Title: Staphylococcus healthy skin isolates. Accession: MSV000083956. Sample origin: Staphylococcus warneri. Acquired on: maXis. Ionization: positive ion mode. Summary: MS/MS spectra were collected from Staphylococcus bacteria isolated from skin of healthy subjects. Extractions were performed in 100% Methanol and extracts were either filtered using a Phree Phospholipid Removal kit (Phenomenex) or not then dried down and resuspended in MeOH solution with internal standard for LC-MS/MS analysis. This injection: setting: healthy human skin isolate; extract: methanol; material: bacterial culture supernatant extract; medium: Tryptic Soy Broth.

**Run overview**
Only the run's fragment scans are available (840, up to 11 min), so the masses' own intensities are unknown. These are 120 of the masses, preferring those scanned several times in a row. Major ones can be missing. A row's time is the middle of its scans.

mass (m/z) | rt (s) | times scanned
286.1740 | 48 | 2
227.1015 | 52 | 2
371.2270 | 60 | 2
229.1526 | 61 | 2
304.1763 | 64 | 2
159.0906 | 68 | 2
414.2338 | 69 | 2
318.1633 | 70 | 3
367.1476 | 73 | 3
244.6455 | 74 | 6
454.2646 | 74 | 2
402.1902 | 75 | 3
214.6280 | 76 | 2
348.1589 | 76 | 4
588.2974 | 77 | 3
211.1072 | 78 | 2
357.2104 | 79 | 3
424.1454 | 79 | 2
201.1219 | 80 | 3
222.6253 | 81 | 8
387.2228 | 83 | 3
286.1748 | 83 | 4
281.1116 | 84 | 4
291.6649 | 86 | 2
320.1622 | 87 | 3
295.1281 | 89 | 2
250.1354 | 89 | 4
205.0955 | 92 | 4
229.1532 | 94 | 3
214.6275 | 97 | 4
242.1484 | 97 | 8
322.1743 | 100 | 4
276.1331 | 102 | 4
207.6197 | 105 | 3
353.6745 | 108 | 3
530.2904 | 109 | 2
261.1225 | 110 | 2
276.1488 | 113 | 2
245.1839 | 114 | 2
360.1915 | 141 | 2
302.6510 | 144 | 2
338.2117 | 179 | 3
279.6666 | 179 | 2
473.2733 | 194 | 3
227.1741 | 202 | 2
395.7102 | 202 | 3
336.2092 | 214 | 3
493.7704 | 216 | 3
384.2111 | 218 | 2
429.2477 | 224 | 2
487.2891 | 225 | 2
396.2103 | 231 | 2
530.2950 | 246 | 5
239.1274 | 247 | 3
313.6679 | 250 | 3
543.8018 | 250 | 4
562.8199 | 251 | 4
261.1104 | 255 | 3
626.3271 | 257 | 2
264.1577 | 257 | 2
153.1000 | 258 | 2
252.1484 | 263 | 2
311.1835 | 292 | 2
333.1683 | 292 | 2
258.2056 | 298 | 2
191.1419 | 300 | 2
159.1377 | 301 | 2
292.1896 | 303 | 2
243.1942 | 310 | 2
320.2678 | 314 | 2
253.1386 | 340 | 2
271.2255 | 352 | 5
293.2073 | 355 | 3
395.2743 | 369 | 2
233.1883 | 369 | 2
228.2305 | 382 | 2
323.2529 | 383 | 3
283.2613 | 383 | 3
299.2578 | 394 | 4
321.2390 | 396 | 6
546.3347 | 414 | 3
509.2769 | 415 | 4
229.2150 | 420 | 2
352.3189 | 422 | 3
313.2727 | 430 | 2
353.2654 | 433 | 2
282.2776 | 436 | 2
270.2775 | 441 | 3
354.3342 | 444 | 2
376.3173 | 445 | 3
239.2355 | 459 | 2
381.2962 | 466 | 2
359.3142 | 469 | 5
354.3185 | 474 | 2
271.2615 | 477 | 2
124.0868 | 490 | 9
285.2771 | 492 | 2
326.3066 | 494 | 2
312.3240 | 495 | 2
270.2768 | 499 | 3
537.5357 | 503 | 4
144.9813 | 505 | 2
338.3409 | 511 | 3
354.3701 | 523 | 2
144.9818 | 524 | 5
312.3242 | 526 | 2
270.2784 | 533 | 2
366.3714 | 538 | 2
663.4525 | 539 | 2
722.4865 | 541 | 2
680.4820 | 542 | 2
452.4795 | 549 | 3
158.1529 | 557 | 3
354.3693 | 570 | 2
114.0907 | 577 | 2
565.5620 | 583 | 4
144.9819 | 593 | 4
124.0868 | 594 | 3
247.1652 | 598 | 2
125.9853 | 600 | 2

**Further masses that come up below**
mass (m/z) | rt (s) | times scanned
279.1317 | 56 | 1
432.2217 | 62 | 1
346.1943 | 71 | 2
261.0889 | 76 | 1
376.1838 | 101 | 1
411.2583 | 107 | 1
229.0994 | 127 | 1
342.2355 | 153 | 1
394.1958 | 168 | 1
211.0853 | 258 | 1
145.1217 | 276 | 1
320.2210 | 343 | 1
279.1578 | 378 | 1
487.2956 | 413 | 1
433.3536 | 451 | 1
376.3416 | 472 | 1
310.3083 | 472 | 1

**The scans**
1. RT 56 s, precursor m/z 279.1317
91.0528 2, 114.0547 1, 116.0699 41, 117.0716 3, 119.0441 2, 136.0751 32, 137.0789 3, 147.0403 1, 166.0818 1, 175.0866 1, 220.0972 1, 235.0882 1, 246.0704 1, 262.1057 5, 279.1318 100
[M+H]+ of tyrosyl-proline (C14H18N2O4); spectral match. NC(Cc1ccc(O)cc1)C(=O)N1CCCC1C(=O)O. Class: Carboxylic acids and derivatives.
Annotated peaks: 279.1318: C14H19N2O4+ precursor; 262.1057: C14H16NO4+; 147.0403: C4H7N2O4+; 136.0751: C8H10NO+ tyrosine immonium; 119.0441: C3H7N2O3+; 116.0699: C5H10NO2+; 114.0547: C5H8NO2+; 91.0528: C7H7+ benzyl/tropylium

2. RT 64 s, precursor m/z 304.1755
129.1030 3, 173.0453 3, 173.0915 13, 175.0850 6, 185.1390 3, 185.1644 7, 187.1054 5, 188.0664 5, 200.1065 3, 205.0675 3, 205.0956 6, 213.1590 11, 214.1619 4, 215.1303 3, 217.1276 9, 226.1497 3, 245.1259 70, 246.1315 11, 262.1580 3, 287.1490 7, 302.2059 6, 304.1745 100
[M+H]+ of C15H21N5O2; a weak lead is N=C(N)NCCCC1NC(=O)C(Cc2ccccc2)NC1=O or something close to it. This scan alone may not settle the call. Confidence 0.67.
Annotated peaks: 304.1745: C15H22N5O2+ precursor; 287.1490: C15H19N4O2+; 245.1259: C14H17N2O2+; 205.0956: C11H13N2O2+; 200.1065: C13H14NO+; 173.0453: C8H5N4O+; 129.1030: C6H13N2O+

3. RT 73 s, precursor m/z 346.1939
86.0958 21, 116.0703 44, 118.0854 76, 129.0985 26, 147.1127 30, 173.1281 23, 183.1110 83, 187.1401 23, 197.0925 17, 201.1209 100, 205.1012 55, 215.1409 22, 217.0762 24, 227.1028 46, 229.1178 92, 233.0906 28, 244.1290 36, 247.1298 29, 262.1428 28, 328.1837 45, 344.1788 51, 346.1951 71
[M+H]+ of C15H27N3O6; a weak lead is Glu-Val-Val, CC(C)C(NC(=O)C(NC(=O)C(N)CCC(=O)O)C(C)C)C(=O)O or something close to it. Confidence 0.50.
Possible structures for C15H27N3O6 [M+H]+ (probability): Glu-Val-Val, CC(C)C(NC(=O)C(NC(=O)C(N)CCC(=O)O)C(C)C)C(=O)O 36%; something else 64%
Annotated peaks: 346.1951: C15H28N3O6+ precursor; 328.1837: C15H26N3O5+; 247.1298: C10H19N2O5+; 244.1290: C10H18N3O4+; 233.0906: C12H13N2O3+; 229.1178: C10H17N2O4+; 227.1028: C10H15N2O4+; 201.1209: C9H17N2O3+; 197.0925: C9H13N2O3+; 183.1110: C9H15N2O2+; 173.1281: C8H17N2O2+; 147.1127: C6H15N2O2+; 118.0854: C5H12NO2+; 116.0703: C5H10NO2+; 86.0958: C5H12N+

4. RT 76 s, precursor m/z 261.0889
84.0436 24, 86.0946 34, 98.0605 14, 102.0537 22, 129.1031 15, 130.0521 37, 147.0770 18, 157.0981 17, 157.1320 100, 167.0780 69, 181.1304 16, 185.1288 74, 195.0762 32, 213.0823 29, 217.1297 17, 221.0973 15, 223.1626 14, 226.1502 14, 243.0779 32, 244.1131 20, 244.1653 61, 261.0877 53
[M+H]+ of C10H16N2O4S; a weak lead is PyroGlu-Met, CSCCC(NC(=O)C1CCC(=O)N1)C(=O)O or something close to it. This scan alone may not settle the call. Confidence 0.62.
Possible structures for C10H16N2O4S [M+H]+ (probability): PyroGlu-Met, CSCCC(NC(=O)C1CCC(=O)N1)C(=O)O 27%; something else 73%
Annotated peaks: 261.0877: C10H17N2O4S+ precursor; 243.0779: C10H15N2O3S+; 195.0762: C9H11N2O3+; 185.1288: C9H17N2O2+; 157.1320: C8H17N2O+; 157.0981: C7H13N2O2+; 147.0770: C5H11N2O3+; 129.1031: C6H13N2O+; 102.0537: C4H8NO2+; 98.0605: C5H8NO+; 86.0946: C5H12N+; 84.0436: C4H6NO+

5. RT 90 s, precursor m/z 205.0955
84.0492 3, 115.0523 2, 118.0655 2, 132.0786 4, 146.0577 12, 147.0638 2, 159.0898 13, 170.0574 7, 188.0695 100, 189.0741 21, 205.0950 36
Level 2: Tryptophan | C11H12N2O2 | [M+H]+ | NC(Cc1c[nH]c2ccccc12)C(=O)O Could also be O=C(O)CNCc1c[nH]c2ccccc12.
Annotated peaks: 205.0950: C11H13N2O2+ precursor; 188.0695: C11H10NO2+; 159.0898: C10H11N2+; 118.0655: C8H8N+

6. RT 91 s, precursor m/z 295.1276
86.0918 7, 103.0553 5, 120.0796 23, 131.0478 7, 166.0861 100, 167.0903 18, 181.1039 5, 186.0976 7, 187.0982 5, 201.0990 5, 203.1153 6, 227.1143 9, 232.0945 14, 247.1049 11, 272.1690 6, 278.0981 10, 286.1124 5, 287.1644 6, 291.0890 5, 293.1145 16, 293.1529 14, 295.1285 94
[M+H]+ of C14H18N2O5; best candidate, uncertain: Glutamylphenylalanine, NC(CCC(=O)NC(Cc1ccccc1)C(=O)O)C(=O)O. Confidence 0.58. Class: Carboxylic acids and derivatives.
Possible structures for C14H18N2O5 [M+H]+ (probability): Glutamylphenylalanine, NC(CCC(=O)NC(Cc1ccccc1)C(=O)O)C(=O)O 58%; 4-amino-4-[(1-carboxy-2-phenylethyl)carbamoyl]butanoic acid, NC(CCC(=O)O)C(=O)NC(Cc1ccccc1)C(=O)O 4%; something else 38%
Annotated peaks: 295.1285: C14H19N2O5+ precursor; 247.1049: C13H15N2O3+; 232.0945: C13H14NO3+; 166.0861: C9H12NO2+; 131.0478: C9H7O+; 120.0796: C8H10N+; 103.0553: C8H7+

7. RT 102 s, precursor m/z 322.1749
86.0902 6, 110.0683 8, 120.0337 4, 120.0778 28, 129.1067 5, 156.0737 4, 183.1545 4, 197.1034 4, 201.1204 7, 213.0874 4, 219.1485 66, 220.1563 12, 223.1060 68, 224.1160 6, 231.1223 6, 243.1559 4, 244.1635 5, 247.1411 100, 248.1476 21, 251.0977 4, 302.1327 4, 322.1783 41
[M+H]+ of C16H23N3O4; probably Val-Phe-Gly, CC(C)C(N)C(=O)NC(Cc1ccccc1)C(=O)NCC(=O)O or a near isomer. Confidence 0.74. Class: Polypeptides.
Annotated peaks: 322.1783: C16H24N3O4+ precursor; 247.1411: C14H19N2O2+; 224.1160: C14H14N3+; 223.1060: C11H15N2O3+; 219.1485: C13H19N2O+; 213.0874: C9H13N2O4+

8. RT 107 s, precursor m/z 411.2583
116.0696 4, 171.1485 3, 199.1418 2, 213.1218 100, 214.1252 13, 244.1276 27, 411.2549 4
[M+H]+ of C20H34N4O5; probably CC(C)C(N)C(=O)NC(C(=O)N1CCCC1C(=O)N1CCCC1C(=O)O)C(C)C or a near isomer. Confidence 0.74. Class: Polypeptides.
Annotated peaks: 411.2549: C20H35N4O5+ precursor; 244.1276: C10H18N3O4+; 213.1218: C10H17N2O3+

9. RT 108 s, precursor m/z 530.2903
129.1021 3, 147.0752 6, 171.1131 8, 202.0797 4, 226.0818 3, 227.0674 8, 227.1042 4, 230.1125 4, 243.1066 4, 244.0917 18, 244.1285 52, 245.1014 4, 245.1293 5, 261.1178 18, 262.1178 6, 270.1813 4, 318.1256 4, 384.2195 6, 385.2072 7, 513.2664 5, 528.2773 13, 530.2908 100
[M+H]+ of C22H39N7O8; a weak lead is CCC(C)C(N)C(=O)NCC(=O)NC(C(=O)NC(CC(N)=O)C(=O)NC(CCC(N)=O)C(=O)O)C(C)C or something close to it. Confidence 0.51. Class: Polypeptides.
Possible structures for C22H39N7O8 [M+H]+ (probability): CCC(C)C(N)C(=O)NCC(=O)NC(C(=O)NC(CC(N)=O)C(=O)NC(CCC(N)=O)C(=O)O)C(C)C 17%; CC(C)CC(N)C(=O)NCC(=O)NC(C(=O)NC(CC(N)=O)C(=O)NC(CCC(N)=O)C(=O)O)C(C)C (in silico) 3%; something else 80%
Annotated peaks: 530.2908: C22H40N7O8+ precursor; 513.2664: C22H37N6O8+; 318.1256: C12H20N3O7+; 270.1813: C13H24N3O3+; 262.1178: C13H16N3O3+; 171.1131: C8H15N2O2+; 147.0752: C5H11N2O3+; 129.1021: C6H13N2O+

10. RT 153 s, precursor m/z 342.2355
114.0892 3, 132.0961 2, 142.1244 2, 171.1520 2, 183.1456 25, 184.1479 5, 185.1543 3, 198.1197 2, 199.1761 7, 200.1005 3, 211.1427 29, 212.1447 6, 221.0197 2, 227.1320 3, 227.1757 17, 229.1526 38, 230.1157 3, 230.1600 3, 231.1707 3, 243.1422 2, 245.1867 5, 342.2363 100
[M+H]+ of C17H31N3O4; a weak lead is diprotin A, CCC(C)C(N)C(=O)N1CCCC1C(=O)NC(C(=O)O)C(C)CC or something close to it. Confidence 0.65. Class: Carboxylic acids and derivatives.
Possible structures for C17H31N3O4 [M+H]+ (probability): diprotin A, CCC(C)C(N)C(=O)N1CCCC1C(=O)NC(C(=O)O)C(C)CC 32%; Leu-Pro-Ile, CCC(C)C(NC(=O)C1CCCN1C(=O)C(N)CC(C)C)C(=O)O 13%; CCC(C)C(NC(=O)C1CCCN1C(=O)C(N)C(C)(C)C)C(=O)O 5%; Ile-Pro-Leu, CCC(C)C(N)C(=O)N1CCCC1C(=O)NC(CC(C)C)C(=O)O 4%; something else 46%
Annotated peaks: 342.2363: C17H32N3O4+ precursor; 245.1867: C12H25N2O3+; 231.1707: C11H23N2O3+; 230.1157: C9H16N3O4+; 229.1526: C11H21N2O3+; 227.1757: C12H23N2O2+; 211.1427: C11H19N2O2+; 200.1005: C8H14N3O3+; 185.1543: C11H21O2+

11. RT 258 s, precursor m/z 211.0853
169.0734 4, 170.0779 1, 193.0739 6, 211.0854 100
[M+H]+ of C13H10N2O, probably 1-acetyl beta carboline, CC(=O)c1nccc2c1[nH]c1ccccc12. Confidence 0.88. Class: Harmala alkaloids. This scan alone may not settle the call.
Possible structures for C13H10N2O [M+H]+ (probability): 1-acetyl beta carboline, CC(=O)c1nccc2c1[nH]c1ccccc12 88%; something else 12%
Annotated peaks: 211.0854: C13H11N2O+ precursor; 193.0739: C13H9N2+

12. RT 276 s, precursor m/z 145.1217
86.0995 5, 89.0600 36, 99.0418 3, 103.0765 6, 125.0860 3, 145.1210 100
[M+H]+ of C8H16O2; a weak lead is octanoate, CCCCCCCC(=O)O or something close to it. Confidence 0.51.
Possible structures for C8H16O2 [M+H]+ (probability): octanoate, CCCCCCCC(=O)O 41%; Methyl heptanoate, CCCCCCC(=O)OC 14%; Isobutyl butyrate, CCCC(=O)OCC(C)C 3%; something else 42%
Annotated peaks: 145.1210: C8H17O2+ precursor; 103.0765: C5H11O2+

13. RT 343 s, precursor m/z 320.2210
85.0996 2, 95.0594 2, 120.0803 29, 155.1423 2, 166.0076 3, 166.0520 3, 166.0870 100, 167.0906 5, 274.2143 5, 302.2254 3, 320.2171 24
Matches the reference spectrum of Phe-C10:0. Formula C19H29NO3, ion [M+H]+, structure CCCCCCCCCC(=O)NC(Cc1ccccc1)C(=O)O.
Annotated peaks: 274.2143: C18H28NO+; 166.0870: C9H12NO2+; 155.1423: C10H19O+; 120.0803: C8H10N+ phenylalanine immonium; 85.0996: C6H13+

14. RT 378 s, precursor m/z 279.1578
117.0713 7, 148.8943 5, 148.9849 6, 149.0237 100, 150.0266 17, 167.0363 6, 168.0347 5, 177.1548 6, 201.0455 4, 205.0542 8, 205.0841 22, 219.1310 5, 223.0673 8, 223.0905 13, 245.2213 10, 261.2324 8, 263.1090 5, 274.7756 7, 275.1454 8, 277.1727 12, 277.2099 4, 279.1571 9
[M+H]+ of C16H22O4; a weak lead is Dibutyl phthalate, CCCCOC(=O)c1ccccc1C(=O)OCCCC or something close to it. Confidence 0.56. Class: Benzene and substituted derivatives. This scan alone may not settle the call.
Possible structures for C16H22O4 [M+H]+ (probability): Dibutyl phthalate, CCCCOC(=O)c1ccccc1C(=O)OCCCC 31%; Diisobutyl phthalate, CC(C)COC(=O)c1ccccc1C(=O)OCC(C)C 3%; Butyl isobutyl phthalate, CCCCOC(=O)c1ccccc1C(=O)OCC(C)C 3%; something else 63%
Annotated peaks: 279.1571: C16H23O4+ precursor; 205.0841: C12H13O3+; 149.0237: C8H5O3+; 117.0713: C9H9+

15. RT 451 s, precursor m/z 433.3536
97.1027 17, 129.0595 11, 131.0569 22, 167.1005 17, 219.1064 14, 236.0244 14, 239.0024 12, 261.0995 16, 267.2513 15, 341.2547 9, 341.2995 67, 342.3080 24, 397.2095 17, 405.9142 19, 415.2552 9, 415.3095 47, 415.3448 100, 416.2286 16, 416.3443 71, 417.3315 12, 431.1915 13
[M+H]+ of C24H48O6; a weak lead is 3-(2,3-Dihydroxypropoxy)-2-hydroxypropyl stearate, CCCCCCCCCCCCCCCCCC(=O)OCC(O)COCC(O)CO or something close to it. Much of the strong signal is not assigned to this ion.

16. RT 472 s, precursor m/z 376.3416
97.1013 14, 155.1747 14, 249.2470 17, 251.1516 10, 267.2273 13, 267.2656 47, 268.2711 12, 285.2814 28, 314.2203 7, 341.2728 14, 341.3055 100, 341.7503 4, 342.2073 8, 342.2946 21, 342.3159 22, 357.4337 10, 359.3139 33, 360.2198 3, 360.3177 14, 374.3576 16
Tentatively the lipid MG 18:0 (C21H42O4, [M+NH4]+). Confidence 0.54.
Annotated peaks: 359.3139: C21H43O4+; 341.3055: C21H41O3+; 285.2814: C18H37O2+; 267.2656: C18H35O+; 97.1013: C7H13+

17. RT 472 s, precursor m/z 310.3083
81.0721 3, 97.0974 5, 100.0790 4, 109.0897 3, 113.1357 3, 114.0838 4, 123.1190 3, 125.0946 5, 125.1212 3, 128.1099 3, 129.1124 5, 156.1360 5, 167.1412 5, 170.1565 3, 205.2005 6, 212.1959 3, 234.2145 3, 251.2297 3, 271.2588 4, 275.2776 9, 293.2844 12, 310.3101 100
Tentatively the lipid FA 20:1 amide (C20H39NO, [M+H]+).

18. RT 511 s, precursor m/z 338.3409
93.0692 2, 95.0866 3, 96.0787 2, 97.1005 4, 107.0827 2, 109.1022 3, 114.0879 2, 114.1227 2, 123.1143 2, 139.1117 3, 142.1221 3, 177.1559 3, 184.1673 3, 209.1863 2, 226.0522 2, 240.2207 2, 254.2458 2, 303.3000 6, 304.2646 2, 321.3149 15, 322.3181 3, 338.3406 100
Likely the lipid FA 22:1 amide (C22H43NO, [M+H]+). Confidence 0.89.
Annotated peaks: 338.3406: C22H44NO+ precursor; 321.3149: C22H41O+; 254.2458: C16H32NO+; 184.1673: C11H22NO+; 142.1221: C8H16NO+; 139.1117: C9H15O+; 109.1022: C8H13+; 97.1005: C7H13+; 95.0866: C7H11+; 93.0692: C7H9+

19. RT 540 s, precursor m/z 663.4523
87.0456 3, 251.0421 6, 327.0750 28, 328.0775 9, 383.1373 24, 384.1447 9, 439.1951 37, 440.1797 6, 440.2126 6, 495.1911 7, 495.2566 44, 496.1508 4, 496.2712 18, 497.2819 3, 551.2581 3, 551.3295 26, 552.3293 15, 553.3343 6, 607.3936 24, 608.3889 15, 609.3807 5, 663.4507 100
[M+H]+ of C42H63O4P, probably Tris(2,4-di-tert-butylphenyl)phosphate, CC(C)(C)c1ccc(OP(=O)(Oc2ccc(C(C)(C)C)cc2C(C)(C)C)Oc2ccc(C(C)(C)C)cc2C(C)(C)C)c(C(C)(C)C)c1. Confidence 0.81. Class: Organic phosphoric acids and derivatives.
Possible structures for C42H63O4P [M+H]+ (probability): Tris(2,4-di-tert-butylphenyl)phosphate, CC(C)(C)c1ccc(OP(=O)(Oc2ccc(C(C)(C)C)cc2C(C)(C)C)Oc2ccc(C(C)(C)C)cc2C(C)(C)C)c(C(C)(C)C)c1 81%; something else 19%
Annotated peaks: 663.4507: C42H64O4P+ precursor; 607.3936: C38H56O4P+; 551.3295: C34H48O4P+; 497.2819: C30H42O4P+; 383.1373: C22H24O4P+; 327.0750: C18H16O4P+

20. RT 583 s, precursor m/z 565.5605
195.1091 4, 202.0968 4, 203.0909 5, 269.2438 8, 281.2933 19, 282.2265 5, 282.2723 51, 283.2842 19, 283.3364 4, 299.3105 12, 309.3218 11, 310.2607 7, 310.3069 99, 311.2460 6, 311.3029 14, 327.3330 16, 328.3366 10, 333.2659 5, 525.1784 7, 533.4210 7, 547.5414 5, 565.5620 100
[M+H]+ of C36H72N2O2; probably N-[2-(hexadecanoylamino)ethyl]octadecanamide, CCCCCCCCCCCCCCCCCC(=O)NCCNC(=O)CCCCCCCCCCCCCCC or a near isomer. Confidence 0.74. Class: Fatty Acyls. This scan alone may not settle the call.
Annotated peaks: 565.5620: C36H73N2O2+ precursor; 327.3330: C20H43N2O+; 311.3029: C19H39N2O+; 310.3069: C20H40NO+; 281.2933: C18H37N2+

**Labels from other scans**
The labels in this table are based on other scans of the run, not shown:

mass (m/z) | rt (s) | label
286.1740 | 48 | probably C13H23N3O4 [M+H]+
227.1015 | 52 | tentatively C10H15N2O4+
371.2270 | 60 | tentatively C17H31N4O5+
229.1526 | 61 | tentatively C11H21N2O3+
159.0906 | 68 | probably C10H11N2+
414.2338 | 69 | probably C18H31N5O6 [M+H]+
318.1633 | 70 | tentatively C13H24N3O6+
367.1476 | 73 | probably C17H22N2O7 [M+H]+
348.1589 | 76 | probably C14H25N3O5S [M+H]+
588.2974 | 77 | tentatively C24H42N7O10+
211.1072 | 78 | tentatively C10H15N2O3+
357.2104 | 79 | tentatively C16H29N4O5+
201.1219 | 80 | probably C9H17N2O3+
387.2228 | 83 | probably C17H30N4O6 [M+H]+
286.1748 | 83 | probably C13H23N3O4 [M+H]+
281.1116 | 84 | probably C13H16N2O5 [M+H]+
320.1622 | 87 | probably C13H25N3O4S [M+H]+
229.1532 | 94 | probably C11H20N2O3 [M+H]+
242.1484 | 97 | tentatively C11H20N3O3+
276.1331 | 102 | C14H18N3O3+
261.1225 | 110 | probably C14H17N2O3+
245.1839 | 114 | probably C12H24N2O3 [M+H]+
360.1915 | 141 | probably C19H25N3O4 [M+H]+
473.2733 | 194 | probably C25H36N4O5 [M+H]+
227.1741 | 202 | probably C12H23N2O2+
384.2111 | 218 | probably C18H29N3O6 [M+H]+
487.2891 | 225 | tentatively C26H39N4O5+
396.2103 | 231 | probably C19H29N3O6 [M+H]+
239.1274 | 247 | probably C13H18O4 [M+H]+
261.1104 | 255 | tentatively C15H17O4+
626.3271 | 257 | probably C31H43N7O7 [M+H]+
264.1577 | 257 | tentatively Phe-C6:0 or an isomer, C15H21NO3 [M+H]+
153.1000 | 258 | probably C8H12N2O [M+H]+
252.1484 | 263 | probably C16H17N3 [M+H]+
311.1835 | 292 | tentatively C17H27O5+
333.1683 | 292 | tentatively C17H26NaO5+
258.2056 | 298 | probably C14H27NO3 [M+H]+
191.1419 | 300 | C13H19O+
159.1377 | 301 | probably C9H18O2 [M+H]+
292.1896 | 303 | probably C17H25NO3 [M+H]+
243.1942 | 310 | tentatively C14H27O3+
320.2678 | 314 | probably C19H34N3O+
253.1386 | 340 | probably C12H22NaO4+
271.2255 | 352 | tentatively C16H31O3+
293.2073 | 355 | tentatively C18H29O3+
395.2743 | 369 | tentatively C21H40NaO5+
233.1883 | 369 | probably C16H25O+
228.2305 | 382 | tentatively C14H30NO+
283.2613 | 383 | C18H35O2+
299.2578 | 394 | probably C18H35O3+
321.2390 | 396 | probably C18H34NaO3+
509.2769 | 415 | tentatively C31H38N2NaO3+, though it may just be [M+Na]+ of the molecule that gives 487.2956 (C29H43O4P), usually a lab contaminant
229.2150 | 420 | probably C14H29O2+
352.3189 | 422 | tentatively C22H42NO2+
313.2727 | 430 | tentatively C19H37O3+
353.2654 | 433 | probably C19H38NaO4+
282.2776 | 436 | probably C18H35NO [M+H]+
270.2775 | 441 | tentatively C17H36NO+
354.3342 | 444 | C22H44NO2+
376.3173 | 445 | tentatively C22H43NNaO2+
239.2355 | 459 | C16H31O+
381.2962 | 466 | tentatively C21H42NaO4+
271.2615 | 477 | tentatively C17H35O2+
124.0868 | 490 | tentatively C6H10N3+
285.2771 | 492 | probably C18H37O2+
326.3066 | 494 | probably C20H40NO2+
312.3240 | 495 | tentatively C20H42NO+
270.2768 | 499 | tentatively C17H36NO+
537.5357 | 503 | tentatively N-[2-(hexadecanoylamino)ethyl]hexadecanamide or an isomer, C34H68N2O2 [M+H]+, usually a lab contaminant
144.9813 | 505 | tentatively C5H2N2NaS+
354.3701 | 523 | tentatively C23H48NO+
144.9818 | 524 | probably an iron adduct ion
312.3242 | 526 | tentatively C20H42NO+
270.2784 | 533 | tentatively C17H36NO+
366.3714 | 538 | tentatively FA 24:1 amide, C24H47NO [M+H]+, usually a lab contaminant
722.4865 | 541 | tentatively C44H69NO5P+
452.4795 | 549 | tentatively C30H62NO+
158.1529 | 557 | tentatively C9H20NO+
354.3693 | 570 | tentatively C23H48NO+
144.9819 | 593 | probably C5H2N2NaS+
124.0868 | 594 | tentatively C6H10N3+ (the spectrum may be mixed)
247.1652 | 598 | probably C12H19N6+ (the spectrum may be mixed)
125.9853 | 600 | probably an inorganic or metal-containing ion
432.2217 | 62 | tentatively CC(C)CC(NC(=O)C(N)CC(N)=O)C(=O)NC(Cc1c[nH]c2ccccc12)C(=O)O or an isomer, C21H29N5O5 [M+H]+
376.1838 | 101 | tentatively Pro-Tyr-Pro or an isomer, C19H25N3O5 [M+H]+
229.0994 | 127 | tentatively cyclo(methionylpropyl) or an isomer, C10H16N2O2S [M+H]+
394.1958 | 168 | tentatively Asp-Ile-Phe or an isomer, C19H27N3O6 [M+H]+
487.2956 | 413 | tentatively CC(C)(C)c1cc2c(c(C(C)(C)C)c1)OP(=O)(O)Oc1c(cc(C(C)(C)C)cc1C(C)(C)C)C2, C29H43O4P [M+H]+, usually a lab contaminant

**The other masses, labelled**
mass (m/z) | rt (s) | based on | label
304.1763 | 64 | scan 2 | tentatively N=C(N)NCCCC1NC(=O)C(Cc2ccccc2)NC1=O or an isomer, C15H21N5O2 [M+H]+
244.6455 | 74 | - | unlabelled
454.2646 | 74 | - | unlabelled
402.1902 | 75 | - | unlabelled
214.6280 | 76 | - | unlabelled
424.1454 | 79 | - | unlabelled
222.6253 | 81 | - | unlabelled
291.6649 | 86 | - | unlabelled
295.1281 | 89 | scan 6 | tentatively Glutamylphenylalanine, C14H18N2O5 [M+H]+
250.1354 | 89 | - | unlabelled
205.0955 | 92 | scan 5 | putatively Tryptophan or an isomer, C11H12N2O2 [M+H]+
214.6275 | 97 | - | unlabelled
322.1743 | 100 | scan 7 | likely Val-Phe-Gly or an isomer, C16H23N3O4 [M+H]+
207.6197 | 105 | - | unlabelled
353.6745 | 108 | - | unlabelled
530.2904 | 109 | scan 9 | tentatively CCC(C)C(N)C(=O)NCC(=O)NC(C(=O)NC(CC(N)=O)C(=O)NC(CCC(N)=O)C(=O)O)C(C)C or an isomer, C22H39N7O8 [M+H]+
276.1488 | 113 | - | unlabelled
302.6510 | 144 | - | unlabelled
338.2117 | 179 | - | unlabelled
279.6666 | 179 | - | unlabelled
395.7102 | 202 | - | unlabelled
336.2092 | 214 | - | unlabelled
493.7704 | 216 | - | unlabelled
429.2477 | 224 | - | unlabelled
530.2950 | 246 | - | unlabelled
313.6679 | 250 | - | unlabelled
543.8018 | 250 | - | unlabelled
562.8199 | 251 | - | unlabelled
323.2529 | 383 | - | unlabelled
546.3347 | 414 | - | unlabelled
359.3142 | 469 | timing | probably [M+H]+ of the molecule that gives 376.3416 (tentatively MG 18:0)
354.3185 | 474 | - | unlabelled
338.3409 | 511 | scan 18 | likely FA 22:1 amide, C22H43NO [M+H]+, usually a lab contaminant
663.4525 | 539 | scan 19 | likely Tris(2,4-di-tert-butylphenyl)phosphate, C42H63O4P [M+H]+, usually a lab contaminant
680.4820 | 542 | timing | probably [M+NH4]+ of the molecule that gives 663.4525 (likely Tris(2,4-di-tert-butylphenyl)phosphate), usually a lab contaminant
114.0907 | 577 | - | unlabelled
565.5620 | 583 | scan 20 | likely N-[2-(hexadecanoylamino)ethyl]octadecanamide or an isomer, C36H72N2O2 [M+H]+, usually a lab contaminant
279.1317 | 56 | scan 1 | putatively tyrosyl-proline, C14H18N2O4 [M+H]+
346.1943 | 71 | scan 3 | tentatively Glu-Val-Val or an isomer, C15H27N3O6 [M+H]+
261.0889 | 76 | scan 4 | tentatively PyroGlu-Met or an isomer, C10H16N2O4S [M+H]+
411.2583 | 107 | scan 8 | likely CC(C)C(N)C(=O)NC(C(=O)N1CCCC1C(=O)N1CCCC1C(=O)O)C(C)C or an isomer, C20H34N4O5 [M+H]+
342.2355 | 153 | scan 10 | tentatively diprotin A or an isomer, C17H31N3O4 [M+H]+
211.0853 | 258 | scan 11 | likely 1-acetyl beta carboline, C13H10N2O [M+H]+
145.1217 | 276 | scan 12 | tentatively octanoate or an isomer, C8H16O2 [M+H]+
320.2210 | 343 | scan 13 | putatively Phe-C10:0, C19H29NO3 [M+H]+
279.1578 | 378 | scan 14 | tentatively Dibutyl phthalate or an isomer, C16H22O4 [M+H]+, usually a lab contaminant
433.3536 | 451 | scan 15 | tentatively 3-(2,3-Dihydroxypropoxy)-2-hydroxypropyl stearate or an isomer, C24H48O6 [M+H]+ (the spectrum may be mixed), usually a lab contaminant
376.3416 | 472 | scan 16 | tentatively MG 18:0, C21H42O4 [M+NH4]+
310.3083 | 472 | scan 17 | tentatively FA 20:1 amide, C20H39NO [M+H]+

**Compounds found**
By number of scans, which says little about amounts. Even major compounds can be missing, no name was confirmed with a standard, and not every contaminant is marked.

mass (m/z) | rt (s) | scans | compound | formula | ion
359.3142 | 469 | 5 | tentatively MG 18:0 | C21H42O4 | probably [M+H]+
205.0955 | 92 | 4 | putatively Tryptophan or an isomer | C11H12N2O2 | [M+H]+
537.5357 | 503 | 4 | tentatively N-[2-(hexadecanoylamino)ethyl]hexadecanamide or an isomer, usually a lab contaminant | C34H68N2O2 | [M+H]+
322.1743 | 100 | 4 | likely Val-Phe-Gly or an isomer | C16H23N3O4 | [M+H]+
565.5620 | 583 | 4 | likely N-[2-(hexadecanoylamino)ethyl]octadecanamide or an isomer, usually a lab contaminant | C36H72N2O2 | [M+H]+
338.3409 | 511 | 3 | likely FA 22:1 amide, usually a lab contaminant | C22H43NO | [M+H]+
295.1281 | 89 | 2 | tentatively Glutamylphenylalanine | C14H18N2O5 | [M+H]+
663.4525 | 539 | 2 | likely Tris(2,4-di-tert-butylphenyl)phosphate, usually a lab contaminant | C42H63O4P | [M+H]+
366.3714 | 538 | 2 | tentatively FA 24:1 amide, usually a lab contaminant | C24H47NO | [M+H]+
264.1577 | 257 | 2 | tentatively Phe-C6:0 or an isomer | C15H21NO3 | [M+H]+
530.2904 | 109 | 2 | tentatively CCC(C)C(N)C(=O)NCC(=O)NC(C(=O)NC(CC(N)=O)C(=O)NC(CCC(N)=O)C(=O)O)C(C)C or an isomer | C22H39N7O8 | [M+H]+
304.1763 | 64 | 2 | tentatively N=C(N)NCCCC1NC(=O)C(Cc2ccccc2)NC1=O or an isomer | C15H21N5O2 | [M+H]+
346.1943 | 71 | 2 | tentatively Glu-Val-Val or an isomer | C15H27N3O6 | [M+H]+
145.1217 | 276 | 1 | tentatively octanoate or an isomer | C8H16O2 | [M+H]+
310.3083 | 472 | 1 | tentatively FA 20:1 amide | C20H39NO | [M+H]+
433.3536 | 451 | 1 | tentatively 3-(2,3-Dihydroxypropoxy)-2-hydroxypropyl stearate or an isomer (the spectrum may be mixed), usually a lab contaminant | C24H48O6 | [M+H]+
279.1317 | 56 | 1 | putatively tyrosyl-proline | C14H18N2O4 | [M+H]+
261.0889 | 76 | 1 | tentatively PyroGlu-Met or an isomer | C10H16N2O4S | [M+H]+
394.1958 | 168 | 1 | tentatively Asp-Ile-Phe or an isomer | C19H27N3O6 | [M+H]+
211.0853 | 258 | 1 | likely 1-acetyl beta carboline | C13H10N2O | [M+H]+
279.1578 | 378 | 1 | tentatively Dibutyl phthalate or an isomer, usually a lab contaminant | C16H22O4 | [M+H]+
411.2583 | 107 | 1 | likely CC(C)C(N)C(=O)NC(C(=O)N1CCCC1C(=O)N1CCCC1C(=O)O)C(C)C or an isomer | C20H34N4O5 | [M+H]+
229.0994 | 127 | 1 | tentatively cyclo(methionylpropyl) or an isomer | C10H16N2O2S | [M+H]+
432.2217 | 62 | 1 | tentatively CC(C)CC(NC(=O)C(N)CC(N)=O)C(=O)NC(Cc1c[nH]c2ccccc12)C(=O)O or an isomer | C21H29N5O5 | [M+H]+
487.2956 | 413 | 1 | tentatively CC(C)(C)c1cc2c(c(C(C)(C)C)c1)OP(=O)(O)Oc1c(cc(C(C)(C)C)cc1C(C)(C)C)C2, usually a lab contaminant | C29H43O4P | [M+H]+
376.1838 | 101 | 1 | tentatively Pro-Tyr-Pro or an isomer | C19H25N3O5 | [M+H]+
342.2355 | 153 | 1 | tentatively diprotin A or an isomer | C17H31N3O4 | [M+H]+
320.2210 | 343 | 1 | putatively Phe-C10:0 | C19H29NO3 | [M+H]+